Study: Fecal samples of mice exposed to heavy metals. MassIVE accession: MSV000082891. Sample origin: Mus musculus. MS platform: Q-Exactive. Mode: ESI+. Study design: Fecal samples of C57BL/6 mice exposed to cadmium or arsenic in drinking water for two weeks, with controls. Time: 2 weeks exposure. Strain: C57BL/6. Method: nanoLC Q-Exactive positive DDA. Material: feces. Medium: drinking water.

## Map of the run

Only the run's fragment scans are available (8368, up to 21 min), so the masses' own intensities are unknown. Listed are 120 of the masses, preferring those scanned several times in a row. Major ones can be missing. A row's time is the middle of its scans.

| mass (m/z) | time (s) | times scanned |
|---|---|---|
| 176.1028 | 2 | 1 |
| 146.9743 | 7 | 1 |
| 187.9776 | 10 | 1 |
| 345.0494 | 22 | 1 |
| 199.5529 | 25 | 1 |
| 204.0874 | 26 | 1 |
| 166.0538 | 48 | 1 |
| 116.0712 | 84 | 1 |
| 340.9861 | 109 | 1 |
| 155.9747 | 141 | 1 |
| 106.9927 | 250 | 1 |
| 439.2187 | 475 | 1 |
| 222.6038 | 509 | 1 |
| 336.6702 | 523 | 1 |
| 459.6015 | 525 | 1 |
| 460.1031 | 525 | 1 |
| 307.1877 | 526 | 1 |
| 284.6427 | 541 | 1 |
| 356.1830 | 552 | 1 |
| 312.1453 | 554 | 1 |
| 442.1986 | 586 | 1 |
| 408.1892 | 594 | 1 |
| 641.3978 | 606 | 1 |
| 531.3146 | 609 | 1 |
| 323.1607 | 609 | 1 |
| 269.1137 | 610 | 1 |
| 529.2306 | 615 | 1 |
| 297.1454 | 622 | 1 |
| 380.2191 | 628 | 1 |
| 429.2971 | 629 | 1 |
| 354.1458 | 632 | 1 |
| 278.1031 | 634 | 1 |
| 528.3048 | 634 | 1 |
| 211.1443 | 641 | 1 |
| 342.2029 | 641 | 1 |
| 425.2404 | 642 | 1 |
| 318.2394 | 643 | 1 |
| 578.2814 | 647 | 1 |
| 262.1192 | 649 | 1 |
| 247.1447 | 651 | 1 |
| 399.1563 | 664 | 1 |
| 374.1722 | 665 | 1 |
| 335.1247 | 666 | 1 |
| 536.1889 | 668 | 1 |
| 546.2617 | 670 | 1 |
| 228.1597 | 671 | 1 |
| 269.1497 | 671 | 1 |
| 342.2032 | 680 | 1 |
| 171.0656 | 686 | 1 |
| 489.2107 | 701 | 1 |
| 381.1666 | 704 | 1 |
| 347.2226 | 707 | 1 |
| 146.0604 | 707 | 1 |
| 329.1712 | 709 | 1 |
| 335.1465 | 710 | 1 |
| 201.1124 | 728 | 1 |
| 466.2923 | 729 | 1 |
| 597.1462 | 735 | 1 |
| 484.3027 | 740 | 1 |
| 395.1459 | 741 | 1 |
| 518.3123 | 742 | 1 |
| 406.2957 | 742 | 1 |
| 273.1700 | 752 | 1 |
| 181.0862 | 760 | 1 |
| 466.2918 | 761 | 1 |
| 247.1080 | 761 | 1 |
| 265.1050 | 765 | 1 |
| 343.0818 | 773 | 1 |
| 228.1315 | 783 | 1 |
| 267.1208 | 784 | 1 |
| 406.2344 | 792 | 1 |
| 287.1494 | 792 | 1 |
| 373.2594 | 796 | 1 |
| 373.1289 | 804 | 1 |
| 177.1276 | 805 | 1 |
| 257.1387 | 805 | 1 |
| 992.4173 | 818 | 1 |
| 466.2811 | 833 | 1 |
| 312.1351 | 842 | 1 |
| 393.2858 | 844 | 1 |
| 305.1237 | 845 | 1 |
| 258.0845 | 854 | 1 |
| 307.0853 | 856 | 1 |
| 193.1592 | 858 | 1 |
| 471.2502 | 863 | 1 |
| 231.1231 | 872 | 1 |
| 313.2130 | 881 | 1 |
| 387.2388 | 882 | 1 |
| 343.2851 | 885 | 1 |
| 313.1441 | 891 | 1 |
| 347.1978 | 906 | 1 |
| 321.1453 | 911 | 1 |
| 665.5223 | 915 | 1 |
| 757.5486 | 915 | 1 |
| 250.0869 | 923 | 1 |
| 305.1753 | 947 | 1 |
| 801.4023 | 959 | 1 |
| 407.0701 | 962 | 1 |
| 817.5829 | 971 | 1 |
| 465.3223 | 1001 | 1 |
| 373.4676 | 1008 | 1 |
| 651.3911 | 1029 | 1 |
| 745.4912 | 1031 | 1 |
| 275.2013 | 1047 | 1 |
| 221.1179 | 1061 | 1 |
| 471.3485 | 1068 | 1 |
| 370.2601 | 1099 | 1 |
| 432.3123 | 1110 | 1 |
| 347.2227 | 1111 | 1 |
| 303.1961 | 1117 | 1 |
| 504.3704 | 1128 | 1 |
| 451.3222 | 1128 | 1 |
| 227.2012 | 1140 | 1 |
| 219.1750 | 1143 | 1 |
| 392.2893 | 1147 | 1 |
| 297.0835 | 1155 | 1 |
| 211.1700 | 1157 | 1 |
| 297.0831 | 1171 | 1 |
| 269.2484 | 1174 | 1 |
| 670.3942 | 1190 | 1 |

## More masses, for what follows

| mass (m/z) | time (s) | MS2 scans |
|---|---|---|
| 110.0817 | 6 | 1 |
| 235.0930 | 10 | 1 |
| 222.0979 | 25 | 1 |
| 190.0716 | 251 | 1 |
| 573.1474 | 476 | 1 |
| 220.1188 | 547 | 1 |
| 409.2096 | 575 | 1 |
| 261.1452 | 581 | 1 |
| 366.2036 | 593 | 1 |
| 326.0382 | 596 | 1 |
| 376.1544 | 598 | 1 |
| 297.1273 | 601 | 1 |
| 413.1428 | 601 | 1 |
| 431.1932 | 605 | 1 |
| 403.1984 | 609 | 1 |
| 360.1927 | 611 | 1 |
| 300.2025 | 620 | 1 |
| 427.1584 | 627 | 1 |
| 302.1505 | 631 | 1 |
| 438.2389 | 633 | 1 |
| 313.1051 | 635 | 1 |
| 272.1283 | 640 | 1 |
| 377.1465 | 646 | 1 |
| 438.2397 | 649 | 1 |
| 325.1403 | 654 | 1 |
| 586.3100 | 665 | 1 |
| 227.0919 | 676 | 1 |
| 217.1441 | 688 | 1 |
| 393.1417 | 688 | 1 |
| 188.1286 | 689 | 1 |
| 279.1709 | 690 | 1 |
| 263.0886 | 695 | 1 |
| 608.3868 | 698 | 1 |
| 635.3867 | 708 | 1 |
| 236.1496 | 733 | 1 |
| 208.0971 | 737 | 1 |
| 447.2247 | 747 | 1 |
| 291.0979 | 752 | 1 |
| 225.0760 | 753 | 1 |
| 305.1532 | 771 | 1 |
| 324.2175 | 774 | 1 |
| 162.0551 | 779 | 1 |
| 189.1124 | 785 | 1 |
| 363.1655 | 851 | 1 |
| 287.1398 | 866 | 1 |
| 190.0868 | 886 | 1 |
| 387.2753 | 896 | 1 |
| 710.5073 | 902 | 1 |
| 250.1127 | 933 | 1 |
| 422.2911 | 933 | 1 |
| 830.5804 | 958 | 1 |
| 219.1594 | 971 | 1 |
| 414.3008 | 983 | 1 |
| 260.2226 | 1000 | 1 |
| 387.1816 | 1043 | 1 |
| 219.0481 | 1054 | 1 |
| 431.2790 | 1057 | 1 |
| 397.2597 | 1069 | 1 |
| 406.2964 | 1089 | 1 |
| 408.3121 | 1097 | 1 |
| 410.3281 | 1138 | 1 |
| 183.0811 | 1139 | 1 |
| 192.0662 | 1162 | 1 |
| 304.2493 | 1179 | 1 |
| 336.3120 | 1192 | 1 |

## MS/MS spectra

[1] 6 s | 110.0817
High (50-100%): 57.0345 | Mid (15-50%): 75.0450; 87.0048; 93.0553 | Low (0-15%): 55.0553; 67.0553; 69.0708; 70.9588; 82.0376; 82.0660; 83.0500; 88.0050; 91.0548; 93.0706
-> [M+NH4]+ of C3H8O3; best candidate, uncertain: Glycerol, OCC(O)CO.
Chance of each structure for C3H8O3 [M+NH4]+:
- 0.53 Glycerol, OCC(O)CO
- 0.47 something else
Fragment ions:
- 93.0553 C3H9O3+ (loss of NH3)
- 75.0450 C3H7O2+ (loss of H2O + NH3)
- 57.0345 C3H5O+ (loss of 2 H2O + NH3)

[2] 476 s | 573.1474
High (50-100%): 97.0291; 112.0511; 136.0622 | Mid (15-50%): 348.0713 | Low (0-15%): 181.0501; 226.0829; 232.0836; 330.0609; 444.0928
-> Tentatively Nc1ccn(C2OC(CO)C(O)C2OP(=O)(O)OCC2OC(n3cnc4c(N)ncnc43)C(O)C2O)c(=O)n1 or a related isomer (C19H25N8O11P, [M+H]+).
Fragment ions:
- 112.0511 C4H6N3O+
- 97.0291 C5H5O2+

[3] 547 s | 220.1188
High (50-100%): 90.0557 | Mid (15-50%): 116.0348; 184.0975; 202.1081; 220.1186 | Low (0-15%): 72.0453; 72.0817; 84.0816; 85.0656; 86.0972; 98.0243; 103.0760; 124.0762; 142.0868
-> [M+H]+ of pantothenic acid (C9H17NO5); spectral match. CC(C)(CO)C(O)C(=O)NCCC(=O)O.
Fragment ions:
- 220.1186 C9H18NO5+ precursor
- 202.1081 C9H16NO4+ (loss of H2O)
- 184.0975 C9H14NO3+ (loss of 2 H2O)
- 142.0868 C7H12NO2+ (loss of C2H6O3)
- 124.0762 C7H10NO+
- 116.0348 C4H6NO3+ (*C(=O)NCCC(=O)O)
- 103.0760 C5H11O2+ (*C(O)C(C)(C)CO)
- 98.0243 C4H4NO2+
- 90.0557 C3H8NO2+ (loss of C6H10O3)
- 86.0972 C5H12N+ (loss of C4H6O5)
- 85.0656 C5H9O+ (loss of C4H9NO4)
- 72.0453 C3H6NO+ (loss of C6H12O4)

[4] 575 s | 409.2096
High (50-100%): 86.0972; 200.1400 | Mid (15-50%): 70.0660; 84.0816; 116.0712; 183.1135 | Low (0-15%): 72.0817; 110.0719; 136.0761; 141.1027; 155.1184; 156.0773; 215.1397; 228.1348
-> Tentatively Asn-Ile-Tyr, CCC(C)C(NC(=O)C(N)CC(N)=O)C(=O)NC(Cc1ccc(O)cc1)C(=O)O or a related isomer (C19H28N4O6, [M+H]+).
Chance of each structure for C19H28N4O6 [M+H]+:
- 0.09 Asn-Ile-Tyr, CCC(C)C(NC(=O)C(N)CC(N)=O)C(=O)NC(Cc1ccc(O)cc1)C(=O)O
- 0.04 Asn-Leu-Tyr, CC(C)CC(NC(=O)C(N)CC(N)=O)C(=O)NC(Cc1ccc(O)cc1)C(=O)O
- 0.04 Ile-Asn-Tyr, CCC(C)C(N)C(=O)NC(CC(N)=O)C(=O)NC(Cc1ccc(O)cc1)C(=O)O
- 0.83 something else
Fragment ions:
- 228.1348 C10H18N3O3+ (loss of C9H11NO3)
- 215.1397 C10H19N2O3+ (loss of C9H10N2O3)
- 200.1400 C9H18N3O2+
- 183.1135 C9H15N2O2+
- 156.0773 C6H10N3O2+
- 155.1184 C8H15N2O+
- 141.1027 C7H13N2O+
- 136.0761 C8H10NO+
- 116.0712 C5H10NO2+
- 110.0719 C5H8N3+
- 86.0972 C5H12N+
- 84.0816 C5H10N+
- 72.0817 C4H10N+
- 70.0660 C4H8N+

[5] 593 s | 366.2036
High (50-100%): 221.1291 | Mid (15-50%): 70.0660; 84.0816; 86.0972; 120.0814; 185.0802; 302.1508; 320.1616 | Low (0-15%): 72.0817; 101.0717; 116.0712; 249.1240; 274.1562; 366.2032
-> Tentatively Thr-Phe-Val, CC(C)C(NC(=O)C(Cc1ccccc1)NC(=O)C(N)C(C)O)C(=O)O or a related isomer (C18H27N3O5, [M+H]+).
Fragment ions:
- 366.2032 C18H28N3O5+ precursor
- 320.1616 C16H22N3O4+ (loss of C2H6O)
- 302.1508 C16H20N3O3+
- 274.1562 C15H20N3O2+ (loss of C3H8O3)
- 249.1240 C13H17N2O3+ (loss of C5H11NO2)
- 221.1291 C12H17N2O2+ (loss of C6H11NO3)
- 185.0802 C7H11N3O3+•
- 120.0814 C8H10N+
- 116.0712 C5H10NO2+
- 101.0717 C4H9N2O+
- 86.0972 C5H12N+
- 84.0816 C5H10N+
- 72.0817 C4H10N+
- 70.0660 C4H8N+

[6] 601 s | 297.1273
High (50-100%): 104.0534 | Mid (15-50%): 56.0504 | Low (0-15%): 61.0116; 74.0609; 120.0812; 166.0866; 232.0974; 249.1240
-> Putatively H-Met-Phe-OH (C14H20N2O3S, [M+H]+): C(Cc1ccccc1)(NC(=O)C(N)CCSC)C(=O)O.
Fragment ions:
- 249.1240 C13H17N2O3+ (loss of CH4S)
- 232.0974 C13H14NO3+
- 166.0866 C9H12NO2+ (*NC(Cc1ccccc1)C(=O)O)
- 120.0812 C8H10N+ phenylalanine immonium
- 104.0534 C4H10NS+ (*C(N)CCSC)
- 74.0609 C3H8NO+
- 61.0116 C2H5S+
- 56.0504 C3H6N+

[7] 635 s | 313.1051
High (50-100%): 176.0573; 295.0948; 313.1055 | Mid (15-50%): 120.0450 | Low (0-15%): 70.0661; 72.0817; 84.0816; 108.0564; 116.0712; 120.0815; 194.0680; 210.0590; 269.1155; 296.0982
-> [M+H]+ of Pteroic acid (C14H12N6O3); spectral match. Nc1nc(=O)c2nc(CNc3ccc(C(=O)O)cc3)cnc2[nH]1.
Fragment ions:
- 313.1055 C14H13N6O3+ precursor
- 295.0948 C14H11N6O2+ (loss of H2O)
- 269.1155 C13H13N6O+ (loss of CO2)
- 194.0680 C7H8N5O2+ (loss of C7H5NO)
- 176.0573 C7H6N5O+ (*Cc1cnc2[nH]c(N)nc(=O)c2n1)
- 120.0450 C7H6NO+ (loss of C7H7N5O2)
- 108.0564 C5H6N3+

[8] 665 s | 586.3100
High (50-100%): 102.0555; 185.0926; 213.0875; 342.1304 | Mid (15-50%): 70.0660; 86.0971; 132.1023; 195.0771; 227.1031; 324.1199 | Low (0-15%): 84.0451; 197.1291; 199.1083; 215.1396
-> Tentatively CCC(C)C(NC(=O)C(CC(=O)O)NC(=O)C(NC(=O)C1CCCN1C(=O)C(N)CCC(=O)O)C(C)CC)C(=O)O or a related isomer (C26H43N5O10, [M+H]+).
Fragment ions:
- 342.1304 C14H20N3O7+
- 324.1199 C14H18N3O6+
- 227.1031 C10H15N2O4+
- 215.1396 C10H19N2O3+
- 213.0875 C9H13N2O4+
- 199.1083 C9H15N2O3+
- 197.1291 C10H17N2O2+
- 195.0771 C9H11N2O3+
- 185.0926 C8H13N2O3+
- 132.1023 C6H14NO2+
- 102.0555 C4H8NO2+
- 86.0971 C5H12N+
- 84.0451 C4H6NO+
- 70.0660 C4H8N+

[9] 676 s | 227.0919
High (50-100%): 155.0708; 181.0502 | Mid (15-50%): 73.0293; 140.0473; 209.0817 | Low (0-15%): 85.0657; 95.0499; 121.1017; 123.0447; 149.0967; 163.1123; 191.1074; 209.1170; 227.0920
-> Tentatively COc1cc(C(=O)CCO)cc(OC)c1O or a related isomer (C11H14O5, [M+H]+). Class: Organooxygen compounds.
Chance of each structure for C11H14O5 [M+H]+:
- 0.37 COc1cc(C(=O)CCO)cc(OC)c1O
- 0.63 something else
Fragment ions:
- 227.0920 C11H15O5+ precursor
- 209.0817 C11H13O4+ (loss of H2O)
- 181.0502 C9H9O4+ (loss of C2H6O)
- 155.0708 C8H11O3+ (loss of C3H4O2)
- 149.0967 C10H13O+ (loss of CH2O4)
- 140.0473 C7H8O3+•
- 123.0447 C7H7O2+ (loss of C4H8O3)
- 121.1017 C9H13+ (loss of C2H2O5)
- 95.0499 C6H7O+ (loss of C5H8O4)
- 85.0657 C5H9O+ (loss of C6H6O4)
- 73.0293 C3H5O2+ (loss of C8H10O3)

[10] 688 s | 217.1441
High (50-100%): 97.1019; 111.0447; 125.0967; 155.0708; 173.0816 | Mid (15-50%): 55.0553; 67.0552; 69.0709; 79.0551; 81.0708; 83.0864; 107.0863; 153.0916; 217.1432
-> Tentatively 10-Methoxy-10-oxodecanoic acid, COC(=O)CCCCCCCCC(=O)O or a related isomer (C11H20O4, [M+H]+).
Fragment ions:
- 217.1432 C11H21O4+ precursor
- 173.0816 C8H13O4+ (loss of C3H8)
- 155.0708 C8H11O3+
- 153.0916 C9H13O2+
- 125.0967 C8H13O+ (loss of C3H8O3)
- 111.0447 C6H7O2+
- 107.0863 C8H11+
- 97.1019 C7H13+ (loss of C4H8O4)
- 83.0864 C6H11+ (loss of C5H10O4)
- 81.0708 C6H9+ (loss of C5H12O4)
- 79.0551 C6H7+
- 69.0709 C5H9+ (loss of C6H12O4)
- 67.0552 C5H7+ (loss of C6H14O4)
- 55.0553 C4H7+ (loss of C7H14O4)

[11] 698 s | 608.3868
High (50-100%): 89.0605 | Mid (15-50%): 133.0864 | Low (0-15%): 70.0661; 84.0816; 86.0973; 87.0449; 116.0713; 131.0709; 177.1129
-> Level 3: C26H54O14 | [M+NH4]+ | HO-PEG13-OH or isomer | C(COCCOCCOCCOCCOCCOCCO)OCCOCCOCCOCCOCCOCCO.
Fragment ions:
- 177.1129 C8H17O4+
- 133.0864 C6H13O3+
- 89.0605 C4H9O2+
- 87.0449 C4H7O2+

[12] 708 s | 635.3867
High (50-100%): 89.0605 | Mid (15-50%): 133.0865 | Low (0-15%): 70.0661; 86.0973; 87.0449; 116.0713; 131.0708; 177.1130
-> [M+H]+ of C28H58O15, probably HO-PEG14-OH, OCCOCCOCCOCCOCCOCCOCCOCCOCCOCCOCCOCCOCCOCCO.
Chance of each structure for C28H58O15 [M+H]+:
- 0.82 HO-PEG14-OH, OCCOCCOCCOCCOCCOCCOCCOCCOCCOCCOCCOCCOCCOCCO
- 0.18 something else
Fragment ions:
- 177.1130 C8H17O4+ (*CCOCCOCCOCCO)
- 133.0865 C6H13O3+ (*CCOCCOCCO)
- 89.0605 C4H9O2+ (*CCOCCO)
- 87.0449 C4H7O2+

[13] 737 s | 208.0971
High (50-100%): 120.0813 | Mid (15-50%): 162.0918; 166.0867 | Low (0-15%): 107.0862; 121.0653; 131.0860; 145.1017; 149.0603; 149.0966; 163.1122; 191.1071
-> C11H13NO3, seen as [M+H]+. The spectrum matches N-acetylphenylalanine, CC(O)=NC(Cc1ccccc1)C(=O)O (MSI level 2).
Fragment ions:
- 166.0867 C9H12NO2+ (loss of C2H2O)
- 162.0918 C10H12NO+ (loss of CH2O2)
- 149.0603 C9H9O2+ (*C(Cc1ccccc1)C(=O)O)
- 120.0813 C8H10N+ phenylalanine immonium

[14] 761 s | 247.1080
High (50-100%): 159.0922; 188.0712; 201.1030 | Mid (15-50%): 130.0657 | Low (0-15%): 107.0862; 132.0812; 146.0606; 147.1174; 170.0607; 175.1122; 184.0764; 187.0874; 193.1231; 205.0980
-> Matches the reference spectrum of N-Acetyltryptophan. Formula C13H14N2O3, ion [M+H]+, structure CC(=O)NC(Cc1c[nH]c2ccccc12)C(=O)O.
Fragment ions:
- 205.0980 C11H13N2O2+ (loss of C2H2O)
- 201.1030 C12H13N2O+ (loss of CH2O2)
- 188.0712 C11H10NO2+ (*C(Cc1c[nH]c2ccccc12)C(=O)O)
- 187.0874 C11H11N2O+ (loss of C2H4O2)
- 184.0764 C12H10NO+ (loss of CH5NO2)
- 170.0607 C11H8NO+ (loss of C2H7NO2)
- 159.0922 C10H11N2+ tryptophan immonium
- 146.0606 C9H8NO+ (loss of C4H7NO2)
- 132.0812 C9H10N+ (*Cc1c[nH]c2ccccc12)
- 130.0657 C9H8N+ indolylmethyl (quinolinium)

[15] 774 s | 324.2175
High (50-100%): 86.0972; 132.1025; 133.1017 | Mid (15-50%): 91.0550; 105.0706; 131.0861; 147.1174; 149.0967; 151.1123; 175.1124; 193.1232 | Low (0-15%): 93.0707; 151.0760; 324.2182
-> C18H29NO4, [M+H]+: JA-L-Ile or an isomer (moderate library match). CCC=CCC1C(=O)CCC1CC(=O)NC(C(=O)O)C(C)CC.
Fragment ions:
- 324.2182 C18H30NO4+ precursor
- 193.1232 C12H17O2+ (loss of C6H13NO2)
- 175.1124 C12H15O+ (loss of C6H15NO3)
- 151.1123 C10H15O+ (loss of C8H15NO3)
- 149.0967 C10H13O+ (loss of C8H17NO3)
- 147.1174 C11H15+ (loss of C7H15NO4)
- 133.1017 C10H13+ (loss of C8H17NO4)
- 132.1025 C6H14NO2+ (loss of C12H16O2)
- 131.0861 C10H11+ (loss of C8H19NO4)
- 105.0706 C8H9+
- 93.0707 C7H9+
- 91.0550 C7H7+
- 86.0972 C5H12N+

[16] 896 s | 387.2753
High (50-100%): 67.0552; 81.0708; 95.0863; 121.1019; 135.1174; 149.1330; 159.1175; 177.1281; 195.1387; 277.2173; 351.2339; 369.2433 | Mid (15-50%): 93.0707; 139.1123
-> Tentatively the lipid MG 18:2;O2 (C21H38O6, [M+H]+).
Fragment ions:
- 277.2173 C18H29O2+
- 195.1387 C12H19O2+ (loss of C9H20O4)
- 177.1281 C12H17O+
- 159.1175 C12H15+
- 149.1330 C11H17+
- 139.1123 C9H15O+
- 135.1174 C10H15+
- 121.1019 C9H13+
- 95.0863 C7H11+
- 93.0707 C7H9+
- 81.0708 C6H9+
- 67.0552 C5H7+

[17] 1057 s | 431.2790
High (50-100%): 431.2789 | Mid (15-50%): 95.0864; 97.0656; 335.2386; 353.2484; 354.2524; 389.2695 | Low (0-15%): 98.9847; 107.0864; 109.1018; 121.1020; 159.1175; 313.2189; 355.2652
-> Tentatively Muricholic acid, CC(CCC(=O)O)C1CCC2C3C(O)C(O)C4CC(O)CCC4(C)C3CCC12C or a related isomer (C24H40O5, [M+Na]+).
Chance of each structure for C24H40O5 [M+Na]+:
- 0.17 Muricholic acid, CC(CCC(=O)O)C1CCC2C3C(O)C(O)C4CC(O)CCC4(C)C3CCC12C
- 0.83 something else
Fragment ions:
- 431.2789 C24H40NaO5+ precursor
- 389.2695 C22H38NaO4+ (loss of C2H2O)
- 355.2652 C24H35O2+
- 335.2386 C24H31O+
- 313.2189 C21H29O2+
- 159.1175 C12H15+
- 121.1020 C9H13+
- 109.1018 C8H13+
- 107.0864 C8H11+
- 97.0656 C6H9O+
- 95.0864 C7H11+

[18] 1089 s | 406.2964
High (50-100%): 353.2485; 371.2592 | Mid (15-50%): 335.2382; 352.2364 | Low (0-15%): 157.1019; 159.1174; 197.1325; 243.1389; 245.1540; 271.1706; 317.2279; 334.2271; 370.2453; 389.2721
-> Tentatively 3,12-Diketocholanic acid, CC(CCC(=O)O)C1CCC2C3CCC4CC(=O)CCC4(C)C3CC(=O)C12C or a related isomer (C24H36O4, [M+NH4]+). Class: Steroids and steroid derivatives.
Chance of each structure for C24H36O4 [M+NH4]+:
- 0.24 3,12-Diketocholanic acid, CC(CCC(=O)O)C1CCC2C3CCC4CC(=O)CCC4(C)C3CC(=O)C12C
- 0.11 3,7-Diketocholanic acid, CC(CCC(=O)O)C1CCC2C3C(=O)CC4CC(=O)CCC4(C)C3CCC12C
- 0.05 3,6-Diketocholanic acid, CC(CCC(=O)O)C1CCC2C3CC(=O)C4CC(=O)CCC4(C)C3CCC12C
- 0.05 3beta-Hydroxy-19-oxochol-5-en-24-oic Acid, CC(CCC(=O)O)C1CCC2C3CC=C4CC(O)CCC4(C=O)C3CCC12C
- 0.04 7,12-Dioxo-5beta-cholan-24-oic acid, CC(CCC(=O)O)C1CCC2C3C(=O)CC4CCCCC4(C)C3CC(=O)C12C
- 0.51 something else
Fragment ions:
- 389.2721 C24H37O4+ (loss of NH3)
- 371.2592 C24H35O3+ (loss of H2O + NH3)
- 353.2485 C24H33O2+ (loss of 2 H2O + NH3)
- 335.2382 C24H31O+
- 317.2279 C24H29+
- 245.1540 C16H21O2+ (loss of C8H19NO2)
- 159.1174 C12H15+
- 157.1019 C12H13+

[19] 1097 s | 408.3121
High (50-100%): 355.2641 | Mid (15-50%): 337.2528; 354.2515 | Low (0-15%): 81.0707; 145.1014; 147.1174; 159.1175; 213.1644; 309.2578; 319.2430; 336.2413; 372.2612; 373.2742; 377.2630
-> Tentatively 7alpha-hydroxy-3-oxo-5beta-cholan-24-oate, CC(CCC(=O)O)C1CCC2C3C(O)CC4CC(=O)CCC4(C)C3CCC12C or a related isomer (C24H38O4, [M+NH4]+).
Fragment ions:
- 373.2742 C24H37O3+ (loss of H2O + NH3)
- 355.2641 C24H35O2+ (loss of 2 H2O + NH3)
- 319.2430 C24H31+
- 213.1644 C16H21+
- 159.1175 C12H15+
- 147.1174 C11H15+
- 145.1014 C11H13+
- 81.0707 C6H9+

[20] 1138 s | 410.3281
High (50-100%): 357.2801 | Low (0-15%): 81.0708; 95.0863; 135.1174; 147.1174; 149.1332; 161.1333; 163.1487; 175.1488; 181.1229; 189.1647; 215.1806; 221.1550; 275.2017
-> Likely Deoxycholic acid, CC(CCC(=O)O)C1CCC2C3CCC4CC(O)CCC4(C)C3CC(O)C12C or a close isomer (C24H40O4, [M+NH4]+).
Chance of each structure for C24H40O4 [M+NH4]+:
- 0.41 Deoxycholic acid, CC(CCC(=O)O)C1CCC2C3CCC4CC(O)CCC4(C)C3CC(O)C12C
- 0.08 Hyodeoxycholic acid, CC(CCC(=O)O)C1CCC2C3CC(O)C4CC(O)CCC4(C)C3CCC12C
- 0.08 ChenoDeoxyCholic acid, CC(CCC(=O)O)C1CCC2C3C(O)CC4CC(O)CCC4(C)C3CCC12C
- 0.04 CC(CCC(=O)O)C1CCC2C3CCC4CC(O)CCC4(C)C3C(O)CC12C
- 0.04 11beta,12beta-Dihydroxy-5beta-cholan-24-oic Acid, CC(CCC(=O)O)C1CCC2C3CCC4CCCCC4(C)C3C(O)C(O)C12C
- 0.35 something else
Fragment ions:
- 357.2801 C24H37O2+ (loss of 2 H2O + NH3)
- 221.1550 C14H21O2+ (loss of C10H23NO2)
- 215.1806 C16H23+
- 189.1647 C14H21+
- 181.1229 C11H17O2+
- 175.1488 C13H19+
- 163.1487 C12H19+
- 161.1333 C12H17+
- 149.1332 C11H17+
- 147.1174 C11H15+
- 135.1174 C10H15+
- 95.0863 C7H11+
- 81.0708 C6H9+

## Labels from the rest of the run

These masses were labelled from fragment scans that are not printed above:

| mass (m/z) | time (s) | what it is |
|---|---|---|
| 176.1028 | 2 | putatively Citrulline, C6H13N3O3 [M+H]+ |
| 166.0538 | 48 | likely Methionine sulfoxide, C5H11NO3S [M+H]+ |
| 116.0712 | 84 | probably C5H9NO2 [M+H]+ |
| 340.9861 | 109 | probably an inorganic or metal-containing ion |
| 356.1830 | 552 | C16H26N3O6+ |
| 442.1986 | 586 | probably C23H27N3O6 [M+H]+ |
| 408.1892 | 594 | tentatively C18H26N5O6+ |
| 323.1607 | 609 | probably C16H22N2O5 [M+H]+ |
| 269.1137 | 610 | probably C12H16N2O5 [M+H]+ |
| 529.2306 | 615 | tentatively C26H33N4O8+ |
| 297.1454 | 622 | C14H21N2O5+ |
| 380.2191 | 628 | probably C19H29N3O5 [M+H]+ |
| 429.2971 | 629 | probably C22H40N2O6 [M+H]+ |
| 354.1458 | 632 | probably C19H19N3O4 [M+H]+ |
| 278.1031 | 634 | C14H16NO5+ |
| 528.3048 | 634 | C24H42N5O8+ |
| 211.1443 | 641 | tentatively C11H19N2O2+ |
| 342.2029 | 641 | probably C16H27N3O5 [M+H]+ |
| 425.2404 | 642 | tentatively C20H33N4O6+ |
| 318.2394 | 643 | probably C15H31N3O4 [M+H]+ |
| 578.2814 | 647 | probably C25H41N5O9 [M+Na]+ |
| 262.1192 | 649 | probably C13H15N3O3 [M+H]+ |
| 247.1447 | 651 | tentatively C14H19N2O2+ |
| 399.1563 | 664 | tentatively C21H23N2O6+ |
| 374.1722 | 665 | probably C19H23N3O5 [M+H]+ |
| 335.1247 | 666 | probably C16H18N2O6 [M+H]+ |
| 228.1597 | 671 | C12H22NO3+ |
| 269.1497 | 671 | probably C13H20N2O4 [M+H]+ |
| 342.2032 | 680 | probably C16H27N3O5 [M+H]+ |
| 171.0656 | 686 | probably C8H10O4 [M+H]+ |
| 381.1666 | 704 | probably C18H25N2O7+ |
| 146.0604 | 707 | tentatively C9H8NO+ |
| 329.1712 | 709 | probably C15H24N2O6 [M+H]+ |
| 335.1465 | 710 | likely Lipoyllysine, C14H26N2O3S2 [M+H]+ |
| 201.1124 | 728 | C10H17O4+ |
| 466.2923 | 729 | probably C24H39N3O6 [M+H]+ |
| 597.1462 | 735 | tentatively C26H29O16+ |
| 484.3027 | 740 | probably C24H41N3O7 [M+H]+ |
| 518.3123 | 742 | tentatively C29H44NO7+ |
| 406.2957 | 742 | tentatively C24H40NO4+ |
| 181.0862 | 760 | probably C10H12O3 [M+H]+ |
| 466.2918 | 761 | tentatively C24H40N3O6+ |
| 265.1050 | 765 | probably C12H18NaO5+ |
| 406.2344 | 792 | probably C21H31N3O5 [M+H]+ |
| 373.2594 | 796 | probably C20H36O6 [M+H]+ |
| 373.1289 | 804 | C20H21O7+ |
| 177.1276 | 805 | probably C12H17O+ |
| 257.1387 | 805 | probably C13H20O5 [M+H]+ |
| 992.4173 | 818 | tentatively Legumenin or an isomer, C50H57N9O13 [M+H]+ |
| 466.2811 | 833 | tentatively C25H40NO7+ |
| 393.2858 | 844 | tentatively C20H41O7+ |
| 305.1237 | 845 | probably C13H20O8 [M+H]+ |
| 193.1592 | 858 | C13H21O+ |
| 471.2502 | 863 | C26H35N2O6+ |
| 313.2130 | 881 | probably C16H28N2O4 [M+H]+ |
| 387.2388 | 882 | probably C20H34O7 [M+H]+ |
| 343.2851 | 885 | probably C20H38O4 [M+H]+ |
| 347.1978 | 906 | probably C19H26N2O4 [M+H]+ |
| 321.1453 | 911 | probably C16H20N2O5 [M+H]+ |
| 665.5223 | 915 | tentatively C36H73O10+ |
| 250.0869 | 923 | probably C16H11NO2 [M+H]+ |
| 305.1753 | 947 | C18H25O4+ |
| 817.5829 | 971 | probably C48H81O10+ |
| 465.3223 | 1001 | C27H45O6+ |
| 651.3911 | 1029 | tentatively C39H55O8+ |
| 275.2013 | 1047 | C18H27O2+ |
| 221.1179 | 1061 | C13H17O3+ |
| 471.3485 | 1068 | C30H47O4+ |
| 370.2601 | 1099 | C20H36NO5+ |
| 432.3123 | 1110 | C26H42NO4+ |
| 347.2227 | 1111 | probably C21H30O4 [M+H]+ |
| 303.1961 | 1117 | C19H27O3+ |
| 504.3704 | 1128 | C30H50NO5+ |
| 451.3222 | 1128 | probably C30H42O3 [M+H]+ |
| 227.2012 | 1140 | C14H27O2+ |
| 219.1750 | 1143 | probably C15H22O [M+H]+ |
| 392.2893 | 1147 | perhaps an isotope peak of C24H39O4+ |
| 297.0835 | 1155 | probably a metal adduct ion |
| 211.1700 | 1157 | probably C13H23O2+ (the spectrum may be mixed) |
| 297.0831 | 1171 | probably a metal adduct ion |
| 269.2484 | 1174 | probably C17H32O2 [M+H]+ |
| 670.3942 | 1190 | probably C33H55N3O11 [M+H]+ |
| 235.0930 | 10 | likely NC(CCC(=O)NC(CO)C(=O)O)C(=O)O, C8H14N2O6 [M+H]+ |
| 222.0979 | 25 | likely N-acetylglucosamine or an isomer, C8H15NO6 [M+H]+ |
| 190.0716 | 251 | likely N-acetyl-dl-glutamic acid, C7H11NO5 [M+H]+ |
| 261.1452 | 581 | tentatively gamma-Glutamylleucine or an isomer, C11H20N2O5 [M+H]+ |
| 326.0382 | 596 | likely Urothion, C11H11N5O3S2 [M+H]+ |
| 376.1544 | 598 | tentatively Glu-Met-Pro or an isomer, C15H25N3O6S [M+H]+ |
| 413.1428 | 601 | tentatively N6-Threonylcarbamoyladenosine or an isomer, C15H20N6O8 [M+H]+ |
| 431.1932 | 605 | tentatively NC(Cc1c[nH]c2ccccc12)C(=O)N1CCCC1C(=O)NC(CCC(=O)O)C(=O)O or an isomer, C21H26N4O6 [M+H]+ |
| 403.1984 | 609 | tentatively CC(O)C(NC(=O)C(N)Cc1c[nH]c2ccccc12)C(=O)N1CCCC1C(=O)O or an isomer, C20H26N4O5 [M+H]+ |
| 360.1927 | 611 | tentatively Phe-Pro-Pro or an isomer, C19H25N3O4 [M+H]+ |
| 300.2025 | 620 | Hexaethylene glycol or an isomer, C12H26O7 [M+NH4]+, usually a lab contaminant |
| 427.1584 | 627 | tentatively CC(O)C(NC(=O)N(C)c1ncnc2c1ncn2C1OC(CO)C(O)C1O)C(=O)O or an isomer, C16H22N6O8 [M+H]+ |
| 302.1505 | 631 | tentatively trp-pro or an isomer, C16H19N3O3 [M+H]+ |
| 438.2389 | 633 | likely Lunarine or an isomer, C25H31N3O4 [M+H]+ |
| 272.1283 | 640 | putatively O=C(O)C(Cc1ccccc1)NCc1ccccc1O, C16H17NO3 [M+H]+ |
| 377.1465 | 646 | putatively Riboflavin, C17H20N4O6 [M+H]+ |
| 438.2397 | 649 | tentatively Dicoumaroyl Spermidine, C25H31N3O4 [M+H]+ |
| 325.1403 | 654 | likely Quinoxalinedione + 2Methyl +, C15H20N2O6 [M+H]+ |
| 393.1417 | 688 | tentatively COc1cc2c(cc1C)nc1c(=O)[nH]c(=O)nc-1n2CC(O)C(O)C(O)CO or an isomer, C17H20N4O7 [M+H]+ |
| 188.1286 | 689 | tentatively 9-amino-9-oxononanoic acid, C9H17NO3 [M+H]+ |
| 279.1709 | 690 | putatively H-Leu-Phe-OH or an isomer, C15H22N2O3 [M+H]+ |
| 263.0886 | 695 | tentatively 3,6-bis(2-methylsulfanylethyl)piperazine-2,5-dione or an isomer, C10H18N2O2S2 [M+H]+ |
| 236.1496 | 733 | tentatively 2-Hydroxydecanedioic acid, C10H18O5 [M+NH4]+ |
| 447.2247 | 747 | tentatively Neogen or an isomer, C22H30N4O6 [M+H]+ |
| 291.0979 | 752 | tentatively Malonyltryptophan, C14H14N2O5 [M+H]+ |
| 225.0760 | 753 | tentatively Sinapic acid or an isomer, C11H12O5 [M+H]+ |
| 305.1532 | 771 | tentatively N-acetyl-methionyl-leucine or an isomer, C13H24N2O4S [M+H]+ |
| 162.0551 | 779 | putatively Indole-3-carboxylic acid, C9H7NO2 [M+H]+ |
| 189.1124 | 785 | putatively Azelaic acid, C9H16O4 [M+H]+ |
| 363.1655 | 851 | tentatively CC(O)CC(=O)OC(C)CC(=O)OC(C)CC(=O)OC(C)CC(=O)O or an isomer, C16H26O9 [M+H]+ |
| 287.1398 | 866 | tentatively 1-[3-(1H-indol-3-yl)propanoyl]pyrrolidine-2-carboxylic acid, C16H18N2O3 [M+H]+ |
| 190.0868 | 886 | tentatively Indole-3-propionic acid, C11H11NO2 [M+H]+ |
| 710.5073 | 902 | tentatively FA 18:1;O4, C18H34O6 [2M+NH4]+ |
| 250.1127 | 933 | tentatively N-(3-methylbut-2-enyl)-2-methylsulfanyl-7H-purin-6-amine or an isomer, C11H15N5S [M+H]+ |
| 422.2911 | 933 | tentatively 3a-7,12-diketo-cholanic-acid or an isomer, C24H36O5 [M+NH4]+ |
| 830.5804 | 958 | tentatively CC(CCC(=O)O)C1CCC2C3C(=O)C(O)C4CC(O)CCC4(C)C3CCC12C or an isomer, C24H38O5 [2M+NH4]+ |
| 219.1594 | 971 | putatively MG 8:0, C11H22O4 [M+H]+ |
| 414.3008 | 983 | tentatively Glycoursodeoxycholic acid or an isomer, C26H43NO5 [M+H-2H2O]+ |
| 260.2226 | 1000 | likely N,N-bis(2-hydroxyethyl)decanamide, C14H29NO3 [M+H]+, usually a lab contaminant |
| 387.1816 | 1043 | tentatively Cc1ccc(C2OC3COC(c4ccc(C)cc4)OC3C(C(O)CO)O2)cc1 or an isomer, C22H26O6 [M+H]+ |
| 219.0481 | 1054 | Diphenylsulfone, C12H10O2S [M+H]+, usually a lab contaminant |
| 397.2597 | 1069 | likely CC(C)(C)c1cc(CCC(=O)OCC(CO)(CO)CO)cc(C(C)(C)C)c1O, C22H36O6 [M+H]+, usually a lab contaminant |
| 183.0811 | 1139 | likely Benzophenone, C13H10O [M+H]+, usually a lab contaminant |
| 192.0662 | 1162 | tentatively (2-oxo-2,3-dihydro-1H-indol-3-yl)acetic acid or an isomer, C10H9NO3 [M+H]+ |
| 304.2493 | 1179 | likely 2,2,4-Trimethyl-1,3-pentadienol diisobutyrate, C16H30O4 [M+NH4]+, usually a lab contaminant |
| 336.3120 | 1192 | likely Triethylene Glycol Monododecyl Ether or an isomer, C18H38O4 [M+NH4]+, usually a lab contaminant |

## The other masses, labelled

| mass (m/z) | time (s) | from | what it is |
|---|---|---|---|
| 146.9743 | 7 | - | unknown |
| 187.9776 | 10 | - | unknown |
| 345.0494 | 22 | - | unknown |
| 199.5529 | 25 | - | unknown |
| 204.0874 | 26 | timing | probably [M+H-H2O]+ of the molecule that gives 222.0979 (likely N-acetylglucosamine or an isomer) |
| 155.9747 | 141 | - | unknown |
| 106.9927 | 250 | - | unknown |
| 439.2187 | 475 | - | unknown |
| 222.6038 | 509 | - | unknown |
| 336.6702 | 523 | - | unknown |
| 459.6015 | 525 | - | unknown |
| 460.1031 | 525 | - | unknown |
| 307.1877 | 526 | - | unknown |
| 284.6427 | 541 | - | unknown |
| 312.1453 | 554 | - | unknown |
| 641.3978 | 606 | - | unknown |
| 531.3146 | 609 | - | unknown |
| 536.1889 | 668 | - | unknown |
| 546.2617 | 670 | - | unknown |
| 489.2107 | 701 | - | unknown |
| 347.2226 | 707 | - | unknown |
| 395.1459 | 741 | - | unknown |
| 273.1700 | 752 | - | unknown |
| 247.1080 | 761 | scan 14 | putatively N-Acetyltryptophan, C13H14N2O3 [M+H]+ |
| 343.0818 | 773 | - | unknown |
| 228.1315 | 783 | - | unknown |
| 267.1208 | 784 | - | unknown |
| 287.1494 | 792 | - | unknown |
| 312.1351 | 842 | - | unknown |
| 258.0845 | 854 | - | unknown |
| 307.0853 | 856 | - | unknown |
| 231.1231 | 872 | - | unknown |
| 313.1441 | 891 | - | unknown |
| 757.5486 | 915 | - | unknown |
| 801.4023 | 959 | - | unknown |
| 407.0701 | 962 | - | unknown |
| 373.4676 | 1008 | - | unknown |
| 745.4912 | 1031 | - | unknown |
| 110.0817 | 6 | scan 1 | tentatively Glycerol, C3H8O3 [M+NH4]+ |
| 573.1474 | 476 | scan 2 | tentatively Nc1ccn(C2OC(CO)C(O)C2OP(=O)(O)OCC2OC(n3cnc4c(N)ncnc43)C(O)C2O)c(=O)n1 or an isomer, C19H25N8O11P [M+H]+ |
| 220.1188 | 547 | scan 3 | putatively pantothenic acid, C9H17NO5 [M+H]+ |
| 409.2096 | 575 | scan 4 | tentatively Asn-Ile-Tyr or an isomer, C19H28N4O6 [M+H]+ |
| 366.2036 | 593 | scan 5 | tentatively Thr-Phe-Val or an isomer, C18H27N3O5 [M+H]+ |
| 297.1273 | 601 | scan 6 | putatively H-Met-Phe-OH, C14H20N2O3S [M+H]+ |
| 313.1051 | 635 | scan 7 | putatively Pteroic acid, C14H12N6O3 [M+H]+ |
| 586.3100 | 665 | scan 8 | tentatively CCC(C)C(NC(=O)C(CC(=O)O)NC(=O)C(NC(=O)C1CCCN1C(=O)C(N)CCC(=O)O)C(C)CC)C(=O)O or an isomer, C26H43N5O10 [M+H]+ |
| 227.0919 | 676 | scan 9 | tentatively COc1cc(C(=O)CCO)cc(OC)c1O or an isomer, C11H14O5 [M+H]+ |
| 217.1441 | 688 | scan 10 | tentatively 10-Methoxy-10-oxodecanoic acid or an isomer, C11H20O4 [M+H]+, usually a lab contaminant |
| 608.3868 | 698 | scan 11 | tentatively HO-PEG13-OH or an isomer, C26H54O14 [M+NH4]+, usually a lab contaminant |
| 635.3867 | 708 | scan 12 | likely HO-PEG14-OH, C28H58O15 [M+H]+, usually a lab contaminant |
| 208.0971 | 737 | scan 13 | putatively N-acetylphenylalanine, C11H13NO3 [M+H]+ |
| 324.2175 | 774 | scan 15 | tentatively JA-L-Ile or an isomer, C18H29NO4 [M+H]+ |
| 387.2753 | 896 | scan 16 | tentatively MG 18:2;O2, C21H38O6 [M+H]+ |
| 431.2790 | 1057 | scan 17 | tentatively Muricholic acid or an isomer, C24H40O5 [M+Na]+ |
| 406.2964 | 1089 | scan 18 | tentatively 3,12-Diketocholanic acid or an isomer, C24H36O4 [M+NH4]+ |
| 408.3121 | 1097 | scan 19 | tentatively 7alpha-hydroxy-3-oxo-5beta-cholan-24-oate or an isomer, C24H38O4 [M+NH4]+ |
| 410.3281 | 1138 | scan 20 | likely Deoxycholic acid or an isomer, C24H40O4 [M+NH4]+ |

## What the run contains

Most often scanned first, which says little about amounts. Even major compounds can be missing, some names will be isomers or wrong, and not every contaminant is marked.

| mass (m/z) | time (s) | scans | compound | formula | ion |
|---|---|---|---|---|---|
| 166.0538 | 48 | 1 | likely Methionine sulfoxide | C5H11NO3S | [M+H]+ |
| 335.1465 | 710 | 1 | likely Lipoyllysine | C14H26N2O3S2 | [M+H]+ |
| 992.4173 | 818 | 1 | tentatively Legumenin or an isomer | C50H57N9O13 | [M+H]+ |
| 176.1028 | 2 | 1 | putatively Citrulline | C6H13N3O3 | [M+H]+ |
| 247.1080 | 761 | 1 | putatively N-Acetyltryptophan | C13H14N2O3 | [M+H]+ |
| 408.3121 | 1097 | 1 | tentatively 7alpha-hydroxy-3-oxo-5beta-cholan-24-oate or an isomer | C24H38O4 | [M+NH4]+ |
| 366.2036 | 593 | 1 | tentatively Thr-Phe-Val or an isomer | C18H27N3O5 | [M+H]+ |
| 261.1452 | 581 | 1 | tentatively gamma-Glutamylleucine or an isomer | C11H20N2O5 | [M+H]+ |
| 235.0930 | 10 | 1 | likely NC(CCC(=O)NC(CO)C(=O)O)C(=O)O | C8H14N2O6 | [M+H]+ |
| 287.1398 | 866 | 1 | tentatively 1-[3-(1H-indol-3-yl)propanoyl]pyrrolidine-2-carboxylic acid | C16H18N2O3 | [M+H]+ |
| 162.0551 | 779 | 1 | putatively Indole-3-carboxylic acid | C9H7NO2 | [M+H]+ |
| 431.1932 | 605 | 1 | tentatively NC(Cc1c[nH]c2ccccc12)C(=O)N1CCCC1C(=O)NC(CCC(=O)O)C(=O)O or an isomer | C21H26N4O6 | [M+H]+ |
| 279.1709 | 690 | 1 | putatively H-Leu-Phe-OH or an isomer | C15H22N2O3 | [M+H]+ |
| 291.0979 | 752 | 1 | tentatively Malonyltryptophan | C14H14N2O5 | [M+H]+ |
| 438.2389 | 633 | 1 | likely Lunarine or an isomer | C25H31N3O4 | [M+H]+ |
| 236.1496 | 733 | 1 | tentatively 2-Hydroxydecanedioic acid | C10H18O5 | [M+NH4]+ |
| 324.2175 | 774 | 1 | tentatively JA-L-Ile or an isomer | C18H29NO4 | [M+H]+ |
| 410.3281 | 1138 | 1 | likely Deoxycholic acid or an isomer | C24H40O4 | [M+NH4]+ |
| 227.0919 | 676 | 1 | tentatively COc1cc(C(=O)CCO)cc(OC)c1O or an isomer | C11H14O5 | [M+H]+ |
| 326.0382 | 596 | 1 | likely Urothion | C11H11N5O3S2 | [M+H]+ |
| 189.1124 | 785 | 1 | putatively Azelaic acid | C9H16O4 | [M+H]+ |
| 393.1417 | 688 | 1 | tentatively COc1cc2c(cc1C)nc1c(=O)[nH]c(=O)nc-1n2CC(O)C(O)C(O)CO or an isomer | C17H20N4O7 | [M+H]+ |
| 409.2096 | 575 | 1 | tentatively Asn-Ile-Tyr or an isomer | C19H28N4O6 | [M+H]+ |
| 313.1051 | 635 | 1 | putatively Pteroic acid | C14H12N6O3 | [M+H]+ |
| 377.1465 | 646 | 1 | putatively Riboflavin | C17H20N4O6 | [M+H]+ |
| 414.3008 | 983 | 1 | tentatively Glycoursodeoxycholic acid or an isomer | C26H43NO5 | [M+H-2H2O]+ |
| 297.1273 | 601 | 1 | putatively H-Met-Phe-OH | C14H20N2O3S | [M+H]+ |
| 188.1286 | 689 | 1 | tentatively 9-amino-9-oxononanoic acid | C9H17NO3 | [M+H]+ |
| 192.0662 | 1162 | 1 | tentatively (2-oxo-2,3-dihydro-1H-indol-3-yl)acetic acid or an isomer | C10H9NO3 | [M+H]+ |
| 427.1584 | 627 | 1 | tentatively CC(O)C(NC(=O)N(C)c1ncnc2c1ncn2C1OC(CO)C(O)C1O)C(=O)O or an isomer | C16H22N6O8 | [M+H]+ |
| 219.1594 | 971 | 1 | putatively MG 8:0 | C11H22O4 | [M+H]+ |
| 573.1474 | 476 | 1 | tentatively Nc1ccn(C2OC(CO)C(O)C2OP(=O)(O)OCC2OC(n3cnc4c(N)ncnc43)C(O)C2O)c(=O)n1 or an isomer | C19H25N8O11P | [M+H]+ |
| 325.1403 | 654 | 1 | likely Quinoxalinedione + 2Methyl + | C15H20N2O6 | [M+H]+ |
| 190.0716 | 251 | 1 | likely N-acetyl-dl-glutamic acid | C7H11NO5 | [M+H]+ |
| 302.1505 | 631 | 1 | tentatively trp-pro or an isomer | C16H19N3O3 | [M+H]+ |
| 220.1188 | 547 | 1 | putatively pantothenic acid | C9H17NO5 | [M+H]+ |
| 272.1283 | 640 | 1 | putatively O=C(O)C(Cc1ccccc1)NCc1ccccc1O | C16H17NO3 | [M+H]+ |
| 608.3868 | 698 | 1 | tentatively HO-PEG13-OH or an isomer, usually a lab contaminant | C26H54O14 | [M+NH4]+ |
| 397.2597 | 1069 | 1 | likely CC(C)(C)c1cc(CCC(=O)OCC(CO)(CO)CO)cc(C(C)(C)C)c1O, usually a lab contaminant | C22H36O6 | [M+H]+ |
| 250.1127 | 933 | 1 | tentatively N-(3-methylbut-2-enyl)-2-methylsulfanyl-7H-purin-6-amine or an isomer | C11H15N5S | [M+H]+ |
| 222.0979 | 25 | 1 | likely N-acetylglucosamine or an isomer | C8H15NO6 | [M+H]+ |
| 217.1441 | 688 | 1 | tentatively 10-Methoxy-10-oxodecanoic acid or an isomer, usually a lab contaminant | C11H20O4 | [M+H]+ |
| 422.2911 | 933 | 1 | tentatively 3a-7,12-diketo-cholanic-acid or an isomer | C24H36O5 | [M+NH4]+ |
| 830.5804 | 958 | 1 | tentatively CC(CCC(=O)O)C1CCC2C3C(=O)C(O)C4CC(O)CCC4(C)C3CCC12C or an isomer | C24H38O5 | [2M+NH4]+ |
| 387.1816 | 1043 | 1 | tentatively Cc1ccc(C2OC3COC(c4ccc(C)cc4)OC3C(C(O)CO)O2)cc1 or an isomer | C22H26O6 | [M+H]+ |
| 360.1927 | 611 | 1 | tentatively Phe-Pro-Pro or an isomer | C19H25N3O4 | [M+H]+ |
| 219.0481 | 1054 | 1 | Diphenylsulfone, usually a lab contaminant | C12H10O2S | [M+H]+ |
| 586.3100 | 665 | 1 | tentatively CCC(C)C(NC(=O)C(CC(=O)O)NC(=O)C(NC(=O)C1CCCN1C(=O)C(N)CCC(=O)O)C(C)CC)C(=O)O or an isomer | C26H43N5O10 | [M+H]+ |
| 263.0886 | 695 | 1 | tentatively 3,6-bis(2-methylsulfanylethyl)piperazine-2,5-dione or an isomer | C10H18N2O2S2 | [M+H]+ |
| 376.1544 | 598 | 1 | tentatively Glu-Met-Pro or an isomer | C15H25N3O6S | [M+H]+ |
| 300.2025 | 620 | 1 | Hexaethylene glycol or an isomer, usually a lab contaminant | C12H26O7 | [M+NH4]+ |
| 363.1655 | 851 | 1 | tentatively CC(O)CC(=O)OC(C)CC(=O)OC(C)CC(=O)OC(C)CC(=O)O or an isomer | C16H26O9 | [M+H]+ |
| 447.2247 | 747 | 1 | tentatively Neogen or an isomer | C22H30N4O6 | [M+H]+ |
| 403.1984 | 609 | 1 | tentatively CC(O)C(NC(=O)C(N)Cc1c[nH]c2ccccc12)C(=O)N1CCCC1C(=O)O or an isomer | C20H26N4O5 | [M+H]+ |
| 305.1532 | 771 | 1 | tentatively N-acetyl-methionyl-leucine or an isomer | C13H24N2O4S | [M+H]+ |
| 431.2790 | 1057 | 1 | tentatively Muricholic acid or an isomer | C24H40O5 | [M+Na]+ |
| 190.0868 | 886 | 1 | tentatively Indole-3-propionic acid | C11H11NO2 | [M+H]+ |
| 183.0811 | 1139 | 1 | likely Benzophenone, usually a lab contaminant | C13H10O | [M+H]+ |
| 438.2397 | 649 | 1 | tentatively Dicoumaroyl Spermidine | C25H31N3O4 | [M+H]+ |
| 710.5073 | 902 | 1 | tentatively FA 18:1;O4 | C18H34O6 | [2M+NH4]+ |
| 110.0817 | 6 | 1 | tentatively Glycerol | C3H8O3 | [M+NH4]+ |
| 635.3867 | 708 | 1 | likely HO-PEG14-OH, usually a lab contaminant | C28H58O15 | [M+H]+ |
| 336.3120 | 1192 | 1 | likely Triethylene Glycol Monododecyl Ether or an isomer, usually a lab contaminant | C18H38O4 | [M+NH4]+ |
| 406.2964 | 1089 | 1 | tentatively 3,12-Diketocholanic acid or an isomer | C24H36O4 | [M+NH4]+ |
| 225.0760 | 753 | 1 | tentatively Sinapic acid or an isomer | C11H12O5 | [M+H]+ |
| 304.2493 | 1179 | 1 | likely 2,2,4-Trimethyl-1,3-pentadienol diisobutyrate, usually a lab contaminant | C16H30O4 | [M+NH4]+ |
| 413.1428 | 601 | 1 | tentatively N6-Threonylcarbamoyladenosine or an isomer | C15H20N6O8 | [M+H]+ |
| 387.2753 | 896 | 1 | tentatively MG 18:2;O2 | C21H38O6 | [M+H]+ |
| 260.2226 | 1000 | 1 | likely N,N-bis(2-hydroxyethyl)decanamide, usually a lab contaminant | C14H29NO3 | [M+H]+ |
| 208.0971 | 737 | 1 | putatively N-acetylphenylalanine | C11H13NO3 | [M+H]+ |